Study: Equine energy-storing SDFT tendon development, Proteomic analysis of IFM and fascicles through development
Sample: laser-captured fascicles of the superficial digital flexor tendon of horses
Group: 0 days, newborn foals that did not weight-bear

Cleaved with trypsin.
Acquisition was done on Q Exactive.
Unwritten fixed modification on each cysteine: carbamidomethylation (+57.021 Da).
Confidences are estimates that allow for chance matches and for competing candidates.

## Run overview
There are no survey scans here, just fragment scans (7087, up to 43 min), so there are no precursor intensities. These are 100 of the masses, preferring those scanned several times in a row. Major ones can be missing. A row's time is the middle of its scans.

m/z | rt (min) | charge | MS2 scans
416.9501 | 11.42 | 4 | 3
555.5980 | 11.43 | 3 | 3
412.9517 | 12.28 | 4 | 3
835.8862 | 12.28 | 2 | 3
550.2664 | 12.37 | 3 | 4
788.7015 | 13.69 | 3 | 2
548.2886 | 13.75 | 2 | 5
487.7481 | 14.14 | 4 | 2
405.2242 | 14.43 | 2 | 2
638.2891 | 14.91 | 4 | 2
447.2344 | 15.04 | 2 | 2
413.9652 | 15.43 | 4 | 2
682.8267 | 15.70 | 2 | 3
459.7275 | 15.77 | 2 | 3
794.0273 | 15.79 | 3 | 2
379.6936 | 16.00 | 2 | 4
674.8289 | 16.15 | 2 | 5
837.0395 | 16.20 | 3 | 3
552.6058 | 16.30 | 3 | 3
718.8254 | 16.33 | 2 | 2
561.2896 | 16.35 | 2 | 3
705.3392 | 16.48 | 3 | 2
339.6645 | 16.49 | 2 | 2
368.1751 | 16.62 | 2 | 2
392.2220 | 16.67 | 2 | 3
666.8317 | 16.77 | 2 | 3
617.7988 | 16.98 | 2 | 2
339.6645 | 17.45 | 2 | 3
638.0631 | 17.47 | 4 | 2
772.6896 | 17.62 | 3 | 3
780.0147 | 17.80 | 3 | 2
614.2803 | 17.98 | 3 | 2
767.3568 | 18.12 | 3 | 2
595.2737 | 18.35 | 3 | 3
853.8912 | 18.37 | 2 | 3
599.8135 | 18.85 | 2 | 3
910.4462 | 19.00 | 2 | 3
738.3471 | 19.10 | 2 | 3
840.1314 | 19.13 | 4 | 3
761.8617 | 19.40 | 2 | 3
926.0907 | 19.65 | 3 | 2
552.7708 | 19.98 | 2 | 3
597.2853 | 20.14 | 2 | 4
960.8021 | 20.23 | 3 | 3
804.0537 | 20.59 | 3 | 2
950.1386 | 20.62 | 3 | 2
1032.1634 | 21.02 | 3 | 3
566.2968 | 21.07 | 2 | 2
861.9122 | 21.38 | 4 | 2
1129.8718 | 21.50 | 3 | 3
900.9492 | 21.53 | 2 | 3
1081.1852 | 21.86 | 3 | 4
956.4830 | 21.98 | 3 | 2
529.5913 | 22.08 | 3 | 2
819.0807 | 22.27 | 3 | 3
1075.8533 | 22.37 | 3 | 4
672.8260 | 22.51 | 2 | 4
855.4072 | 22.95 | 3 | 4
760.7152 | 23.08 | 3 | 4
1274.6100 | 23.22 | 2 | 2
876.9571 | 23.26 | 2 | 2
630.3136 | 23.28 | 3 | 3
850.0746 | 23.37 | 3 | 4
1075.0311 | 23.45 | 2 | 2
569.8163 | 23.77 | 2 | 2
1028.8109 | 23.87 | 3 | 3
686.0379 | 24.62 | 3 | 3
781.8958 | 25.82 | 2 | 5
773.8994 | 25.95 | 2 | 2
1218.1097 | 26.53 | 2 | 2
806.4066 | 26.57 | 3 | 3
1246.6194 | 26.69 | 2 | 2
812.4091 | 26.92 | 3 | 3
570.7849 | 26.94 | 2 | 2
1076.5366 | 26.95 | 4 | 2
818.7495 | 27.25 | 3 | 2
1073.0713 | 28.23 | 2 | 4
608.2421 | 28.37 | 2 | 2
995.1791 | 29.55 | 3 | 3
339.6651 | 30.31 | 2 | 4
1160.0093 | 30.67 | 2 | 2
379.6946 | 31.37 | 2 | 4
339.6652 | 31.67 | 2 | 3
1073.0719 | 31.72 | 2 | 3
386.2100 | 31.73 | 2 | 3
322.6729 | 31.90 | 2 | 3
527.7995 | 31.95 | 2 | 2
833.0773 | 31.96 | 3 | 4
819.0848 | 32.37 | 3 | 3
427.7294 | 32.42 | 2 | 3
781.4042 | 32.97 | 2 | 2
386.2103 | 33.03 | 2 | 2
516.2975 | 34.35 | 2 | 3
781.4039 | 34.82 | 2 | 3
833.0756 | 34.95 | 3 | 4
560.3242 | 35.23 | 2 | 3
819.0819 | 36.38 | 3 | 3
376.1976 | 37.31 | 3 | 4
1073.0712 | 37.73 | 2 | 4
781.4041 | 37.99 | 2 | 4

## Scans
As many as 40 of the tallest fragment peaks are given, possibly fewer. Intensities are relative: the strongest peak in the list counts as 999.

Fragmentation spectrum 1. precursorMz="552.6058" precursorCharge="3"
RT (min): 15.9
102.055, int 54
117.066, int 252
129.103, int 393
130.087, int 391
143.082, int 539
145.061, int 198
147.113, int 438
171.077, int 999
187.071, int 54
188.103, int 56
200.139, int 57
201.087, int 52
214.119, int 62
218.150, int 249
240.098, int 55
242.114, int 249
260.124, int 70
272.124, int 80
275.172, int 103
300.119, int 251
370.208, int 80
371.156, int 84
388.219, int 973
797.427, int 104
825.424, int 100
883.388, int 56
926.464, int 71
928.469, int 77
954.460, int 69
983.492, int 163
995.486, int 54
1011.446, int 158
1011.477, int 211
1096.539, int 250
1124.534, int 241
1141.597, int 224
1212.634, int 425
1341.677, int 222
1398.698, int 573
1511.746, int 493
Peptide matches:
* GSP(+15.99)GEAGRP(+15.99)GEAGLP(+15.99)GAK: 0.70
From: Collagen type I alpha 1 chain (COL1A1, A0A9L0RB71), if the peptide is right
Marked peaks: y1 at 147.11; y2 at 218.15; y3 at 275.17; y4 at 388.22; y10 at 928.47; y12 at 1141.60; y13 at 1212.63; y14 at 1341.68; y15 at 1398.70; y16 at 1511.75; b2 at 145.06; y1-18 at 129.10; y1-17 at 130.09; y2-18 at 200.14; y4-18 at 370.21; b3-18 at 240.10; a2 at 117.07; internal P(+15.99)G-28 at 143.08; internal P(+15.99)G at 171.08; internal GE at 187.07; internal SP(+15.99) at 201.09; internal P(+15.99)GA at 242.11; internal P(+15.99)GE at 300.12; internal P(+15.99)GEA at 371.16; imm. E at 102.06

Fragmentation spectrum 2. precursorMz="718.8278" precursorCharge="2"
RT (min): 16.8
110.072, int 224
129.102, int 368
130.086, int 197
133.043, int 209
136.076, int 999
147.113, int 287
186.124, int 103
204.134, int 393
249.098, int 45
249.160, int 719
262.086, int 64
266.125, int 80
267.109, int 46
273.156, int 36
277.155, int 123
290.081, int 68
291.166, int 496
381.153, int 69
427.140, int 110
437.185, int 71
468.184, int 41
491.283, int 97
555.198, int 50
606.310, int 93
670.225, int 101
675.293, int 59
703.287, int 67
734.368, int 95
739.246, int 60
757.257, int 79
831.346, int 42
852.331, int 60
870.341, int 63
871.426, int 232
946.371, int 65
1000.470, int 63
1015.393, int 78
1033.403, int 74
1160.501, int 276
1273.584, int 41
Peptide matches:
* YICEHQDSISGK: 0.99
From: Albumin (ALB, P35747)
Marked peaks: y1 at 147.11; y2 at 204.13; y3 at 291.17; y5 at 491.28; y6 at 606.31; y7 at 734.37; y8 at 871.43; y9 at 1000.47; y10 at 1160.50; y11 at 1273.58; b2 at 277.16; b3 at 437.19; b5 at 703.29; b6 at 831.35; b7 at 946.37; b8 at 1033.40; y1-18 at 129.10; y1-17 at 130.09; y2-18 at 186.12; y3-18 at 273.16; b8-18 at 1015.39; a2 at 249.16; a5 at 675.29; internal EH-18 at 249.10; internal CE-28 at 262.09; internal HQ at 266.13; internal EH at 267.11; internal CE at 290.08; internal HQD at 381.15; internal CEH at 427.14; internal HQDS at 468.18; internal CEHQ at 555.20; imm. H at 110.07; imm. C(cam) at 133.04; imm. Y at 136.08

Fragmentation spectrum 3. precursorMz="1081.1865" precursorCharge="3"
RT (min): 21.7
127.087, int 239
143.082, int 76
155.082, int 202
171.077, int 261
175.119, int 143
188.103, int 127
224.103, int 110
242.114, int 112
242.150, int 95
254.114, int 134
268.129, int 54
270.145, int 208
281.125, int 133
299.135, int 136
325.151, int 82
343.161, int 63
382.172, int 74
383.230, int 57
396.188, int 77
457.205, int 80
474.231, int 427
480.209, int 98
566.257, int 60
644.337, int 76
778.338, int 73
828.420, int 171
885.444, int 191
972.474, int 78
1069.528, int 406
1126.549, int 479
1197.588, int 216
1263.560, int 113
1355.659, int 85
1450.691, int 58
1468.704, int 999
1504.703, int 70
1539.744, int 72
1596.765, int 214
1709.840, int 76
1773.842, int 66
Peptide matches:
* GPSGPP(+15.99)GPDGNKGEP(+15.99)GVLGAP(+15.99)GTAGPSGPSGLP(+15.99)GER: 0.70
From: Collagen type I alpha 2 chain (COL1A2, F6RTI8), if the peptide is right
Marked peaks: y1 at 175.12; y4 at 474.23; y6 at 644.34; y8 at 828.42; y9 at 885.44; y10 at 972.47; y11 at 1069.53; y12 at 1126.55; y13 at 1197.59; y15 at 1355.66; y16 at 1468.70; y17 at 1539.74; y18 at 1596.77; y19 at 1709.84; b2 at 155.08; b3 at 242.11; b4 at 299.14; b5 at 396.19; b7 at 566.26; b9 at 778.34; b14 at 1263.56; b20 at 1773.84; y4-17 at 457.21; y16-18 at 1450.69; b3-18 at 224.10; b4-18 at 281.13; a2 at 127.09; internal P(+15.99)G-28 at 143.08; internal P(+15.99)G at 171.08; internal LGA at 242.15; internal GPP(+15.99) at 268.13; internal P(+15.99)GV at 270.15; internal GPP(+15.99)G at 325.15; internal AP(+15.99)GT at 343.16; internal P(+15.99)GVL at 383.23; internal PP(+15.99)GPD at 480.21

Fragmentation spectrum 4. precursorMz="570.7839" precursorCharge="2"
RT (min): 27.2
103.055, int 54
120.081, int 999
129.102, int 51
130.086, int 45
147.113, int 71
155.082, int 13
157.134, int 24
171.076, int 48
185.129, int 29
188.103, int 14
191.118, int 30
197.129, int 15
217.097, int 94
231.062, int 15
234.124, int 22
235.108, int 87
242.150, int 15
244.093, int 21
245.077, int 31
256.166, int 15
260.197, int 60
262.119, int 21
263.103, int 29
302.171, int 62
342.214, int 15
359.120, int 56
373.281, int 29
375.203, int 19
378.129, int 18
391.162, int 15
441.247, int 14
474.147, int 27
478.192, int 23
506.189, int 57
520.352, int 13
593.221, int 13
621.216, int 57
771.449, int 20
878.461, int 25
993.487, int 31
Peptide matches:
* FDDENFILK: 0.99
From: Peptidyl-prolyl cis-trans isomerase (PPIA, F6X6A6)
Marked peaks: y1 at 147.11; y2 at 260.20; y3 at 373.28; y4 at 520.35; y7 at 878.46; y8 at 993.49; b2 at 263.10; b3 at 378.13; b5 at 621.22; y1-18 at 129.10; y1-17 at 130.09; a2 at 235.11; a5 at 593.22; internal DD at 231.06; internal NF-28 at 234.12; internal EN at 244.09; internal DE at 245.08; internal NF at 262.12; internal DEN at 359.12; internal NFI at 375.20; internal ENF at 391.16; internal DDEN at 474.15; internal DENF at 506.19; imm. F at 120.08

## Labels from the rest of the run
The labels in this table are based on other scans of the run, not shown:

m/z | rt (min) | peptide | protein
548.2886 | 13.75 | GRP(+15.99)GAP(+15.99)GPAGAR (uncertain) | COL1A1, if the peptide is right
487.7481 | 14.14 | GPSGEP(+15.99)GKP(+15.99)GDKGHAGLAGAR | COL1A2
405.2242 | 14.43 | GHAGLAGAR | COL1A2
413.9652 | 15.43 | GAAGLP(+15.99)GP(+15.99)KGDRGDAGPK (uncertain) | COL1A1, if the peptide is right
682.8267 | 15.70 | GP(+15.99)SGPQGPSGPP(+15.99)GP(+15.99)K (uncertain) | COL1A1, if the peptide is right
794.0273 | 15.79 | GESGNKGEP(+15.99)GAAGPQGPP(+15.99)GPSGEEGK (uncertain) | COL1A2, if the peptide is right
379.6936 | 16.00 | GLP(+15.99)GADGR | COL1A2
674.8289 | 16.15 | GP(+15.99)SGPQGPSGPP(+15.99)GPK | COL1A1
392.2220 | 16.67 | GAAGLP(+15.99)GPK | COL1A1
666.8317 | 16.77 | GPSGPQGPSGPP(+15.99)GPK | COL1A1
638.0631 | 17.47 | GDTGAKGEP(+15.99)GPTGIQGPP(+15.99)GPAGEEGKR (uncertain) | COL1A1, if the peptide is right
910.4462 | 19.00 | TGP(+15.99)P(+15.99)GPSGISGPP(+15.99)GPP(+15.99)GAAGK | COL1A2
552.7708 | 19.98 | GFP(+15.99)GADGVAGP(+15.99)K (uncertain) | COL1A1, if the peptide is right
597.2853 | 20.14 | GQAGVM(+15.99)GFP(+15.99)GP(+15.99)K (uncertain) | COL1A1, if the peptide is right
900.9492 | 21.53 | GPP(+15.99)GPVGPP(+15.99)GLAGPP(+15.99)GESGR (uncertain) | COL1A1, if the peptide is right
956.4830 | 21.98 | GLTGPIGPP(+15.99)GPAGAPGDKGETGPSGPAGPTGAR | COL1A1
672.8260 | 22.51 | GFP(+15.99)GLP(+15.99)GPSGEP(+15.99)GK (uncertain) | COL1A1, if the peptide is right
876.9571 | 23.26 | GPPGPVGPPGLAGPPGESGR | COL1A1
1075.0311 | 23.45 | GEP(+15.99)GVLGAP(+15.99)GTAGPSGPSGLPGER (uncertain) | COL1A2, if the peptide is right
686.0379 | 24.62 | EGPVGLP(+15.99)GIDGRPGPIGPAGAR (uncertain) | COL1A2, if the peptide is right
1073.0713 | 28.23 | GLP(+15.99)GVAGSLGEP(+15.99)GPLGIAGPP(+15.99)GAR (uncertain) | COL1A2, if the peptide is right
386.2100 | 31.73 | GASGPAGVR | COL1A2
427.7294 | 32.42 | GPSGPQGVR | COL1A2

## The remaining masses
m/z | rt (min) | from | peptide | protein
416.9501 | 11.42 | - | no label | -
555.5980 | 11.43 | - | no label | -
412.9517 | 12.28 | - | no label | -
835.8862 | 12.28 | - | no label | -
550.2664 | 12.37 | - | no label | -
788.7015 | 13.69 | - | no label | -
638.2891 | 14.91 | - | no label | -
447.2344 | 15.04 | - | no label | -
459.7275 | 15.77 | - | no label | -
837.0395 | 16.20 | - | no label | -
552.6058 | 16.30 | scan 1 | GSP(+15.99)GEAGRP(+15.99)GEAGLP(+15.99)GAK (uncertain) | COL1A1, if the peptide is right
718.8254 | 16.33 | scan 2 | YICEHQDSISGK | ALB
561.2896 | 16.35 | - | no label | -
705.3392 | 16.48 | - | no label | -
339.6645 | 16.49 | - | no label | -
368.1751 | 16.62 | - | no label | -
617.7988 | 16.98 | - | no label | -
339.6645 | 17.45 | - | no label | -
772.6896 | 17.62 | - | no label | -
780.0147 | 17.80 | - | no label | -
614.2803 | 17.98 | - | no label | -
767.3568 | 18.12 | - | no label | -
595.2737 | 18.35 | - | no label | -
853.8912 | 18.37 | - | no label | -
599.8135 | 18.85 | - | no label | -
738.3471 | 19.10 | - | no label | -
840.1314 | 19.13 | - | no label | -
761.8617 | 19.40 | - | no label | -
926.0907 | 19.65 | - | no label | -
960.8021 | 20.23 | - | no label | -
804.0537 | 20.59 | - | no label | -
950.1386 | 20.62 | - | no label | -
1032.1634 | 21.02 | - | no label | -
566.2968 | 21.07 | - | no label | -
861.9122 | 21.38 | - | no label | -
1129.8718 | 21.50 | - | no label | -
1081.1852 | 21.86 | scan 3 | GPSGPP(+15.99)GPDGNKGEP(+15.99)GVLGAP(+15.99)GTAGPSGPSGLP(+15.99)GER (uncertain) | COL1A2, if the peptide is right
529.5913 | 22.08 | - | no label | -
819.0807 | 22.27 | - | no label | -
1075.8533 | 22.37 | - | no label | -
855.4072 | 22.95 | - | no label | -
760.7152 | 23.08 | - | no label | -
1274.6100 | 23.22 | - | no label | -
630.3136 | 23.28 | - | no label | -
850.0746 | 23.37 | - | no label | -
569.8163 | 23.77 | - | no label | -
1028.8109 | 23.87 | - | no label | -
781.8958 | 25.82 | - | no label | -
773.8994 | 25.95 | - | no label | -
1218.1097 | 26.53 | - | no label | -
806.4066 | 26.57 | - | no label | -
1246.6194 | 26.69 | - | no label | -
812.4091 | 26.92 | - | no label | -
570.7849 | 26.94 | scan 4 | FDDENFILK | PPIA
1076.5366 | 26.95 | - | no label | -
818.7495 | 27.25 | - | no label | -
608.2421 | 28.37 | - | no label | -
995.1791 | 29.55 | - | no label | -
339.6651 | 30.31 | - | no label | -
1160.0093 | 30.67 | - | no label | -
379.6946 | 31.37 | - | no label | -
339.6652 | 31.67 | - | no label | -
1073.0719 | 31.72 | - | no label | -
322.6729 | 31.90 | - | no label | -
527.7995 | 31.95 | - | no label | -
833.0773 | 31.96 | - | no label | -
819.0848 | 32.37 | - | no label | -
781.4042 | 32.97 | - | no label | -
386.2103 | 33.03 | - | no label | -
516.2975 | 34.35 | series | probably an ethoxylated polymer, one of a series with steps of C2H4O | -
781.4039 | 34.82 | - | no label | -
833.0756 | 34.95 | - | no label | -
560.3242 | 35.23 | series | probably an ethoxylated polymer, one of a series with steps of C2H4O | -
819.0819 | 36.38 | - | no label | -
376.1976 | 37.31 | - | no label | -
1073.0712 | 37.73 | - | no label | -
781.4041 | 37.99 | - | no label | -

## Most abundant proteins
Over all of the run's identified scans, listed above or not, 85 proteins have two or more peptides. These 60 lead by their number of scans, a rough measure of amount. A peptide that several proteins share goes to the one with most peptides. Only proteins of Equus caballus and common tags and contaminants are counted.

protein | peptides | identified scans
Collagen type I alpha 1 chain (COL1A1, A0A9L0RB71) | 90 | 524
Collagen type I alpha 2 chain (COL1A2, F6RTI8) | 75 | 340
Collagen alpha-1(XII) chain (COL12A1, A0A3Q2HPX3) | 86 | 124
Collagen alpha-3(VI) chain (COL6A3, A0A5F5PTP6) | 58 | 68
Albumin (ALB, P35747) | 44 | 62
Collagen alpha-1(XIV) chain (COL14A1, A0A9L0RD15) | 40 | 57
Vimentin (VIM, F7B5C4) | 30 | 37
Serotransferrin (TF, P27425) | 28 | 33
Decorin (DCN, O46542) | 17 | 27
Actin, cytoplasmic 1 (ACTB, P60708) | 16 | 26
Trypsin (P00761, Sus scrofa), a common contaminant | 3 | 23
Keratin, type I cytoskeletal 10 (KRT10, P13645, Homo sapiens), a common contaminant | 16 | 20
Prelamin-A/C (LMNA, A0A9L0R6R8) | 16 | 17
Keratin, type II cytoskeletal 1 (KRT1, P04264, Homo sapiens), a common contaminant | 15 | 17
Collagen alpha-1(VI) chain (COL6A1, A0A3Q2KM06) | 15 | 17
Collagen alpha-2(VI) chain (COL6A2, A0A9L0T114) | 16 | 16
Fibromodulin (FMOD, A2Q126) | 7 | 15
Annexin (ANXA2, A0A9L0RJG1) | 13 | 13
Keratin, type I cytoskeletal 9 (KRT9, P35527, Homo sapiens), a common contaminant | 11 | 12
Collagen type V alpha 2 chain (COL5A2, A0A9L0RVK7) | 11 | 12
phosphopyruvate hydratase (ENO1, A0A3Q2IEM4) | 10 | 11
Mimecan (OGN, F6PVJ6) | 9 | 11
Biglycan (BGN, O46403) | 9 | 10
Thrombospondin-1 (THBS1, F6YR34) | 9 | 10
Elongation factor 1-alpha 1 (EEF1A1, A2Q0Z0) | 7 | 9
Collagen type V alpha 1 chain (COL5A1, A0A5F5PRZ7) | 7 | 9
Keratin, type II cytoskeletal 2 epidermal (KRT2, P35908, Homo sapiens), a common contaminant | 8 | 8
Cartilage oligomeric matrix protein (COMP, F6U3D3) | 8 | 8
Serpin family A member 1 (SERPINA1, A0A5F5PRE7) | 8 | 8
Peroxiredoxin-1 (PRDX1, F6S6J4) | 6 | 8
Serpin family F member 1 (SERPINF1, A0A9L0TIY3) | 7 | 7
Annexin (ANXA5, A0A3Q2I5B6) | 7 | 7
Serpin H1 (SERPINH1, A0A9L0RZN5) | 7 | 7
H2A clustered histone 19 (A0A9L0RJJ9) | 6 | 7
Histone H4 (A0A9L0RSJ9) | 5 | 7
Alpha-2-HS-glycoprotein (AHSG, A0A5F5Q0V8) | 5 | 6
Histone H2B (H2AC8, A0A9L0R2L2) | 5 | 6
Tubulin beta chain (TUBB, A0A3Q2HLJ4) | 5 | 6
Keratocan (KERA, A0A3Q2H3R3) | 5 | 6
Proline and arginine rich end leucine rich repeat protein (PRELP, A0A5F5PMQ1) | 4 | 6
Galectin (A0A9L0RP68) | 4 | 6
Annexin A1 (ANXA1, Q8HZM6) | 5 | 5
Tenascin XB (TNXB, A0A9L0RCA7) | 5 | 5
Collagen type II alpha 1 chain (COL2A1, A0A5F5PIB7) | 5 | 5
Tubulin alpha chain (TUBA1A, A0A3Q2GY21) | 4 | 5
Gelsolin (GSN, Q28372) | 4 | 4
Tropomyosin alpha-4 chain (TPM4, P02561) | 4 | 4
AHNAK nucleoprotein (AHNAK, A0A3Q2HJF2) | 4 | 4
AHNAK nucleoprotein 2 (A0A5F5PN84) | 4 | 4
Pyruvate kinase (PKM, A0A3Q2I196) | 4 | 4
Protein disulfide-isomerase (P4HB, A0A9L0RNA6) | 4 | 4
Procollagen C-endopeptidase enhancer (PCOLCE, F6WZ69) | 4 | 4
Glyceraldehyde-3-phosphate dehydrogenase (GAPDH, F6YV40) | 4 | 4
H1.3 linker histone, cluster member (H1-2, F6S2F8) | 4 | 4
Endoplasmic reticulum chaperone BIP (HSPA5, F6YG82) | 4 | 4
protein deglycase (PARK7, F6WPB4) | 4 | 4
Triosephosphate isomerase (TPI1, F6TZS9) | 3 | 4
Core Histone H2A/H2B/H3 domain-containing protein (F6UU57) | 3 | 4
Polyubiquitin-B (UBB, Q8MKD1) | 3 | 3
Fibrillin-1 (FBN1, F7CKI7) | 3 | 3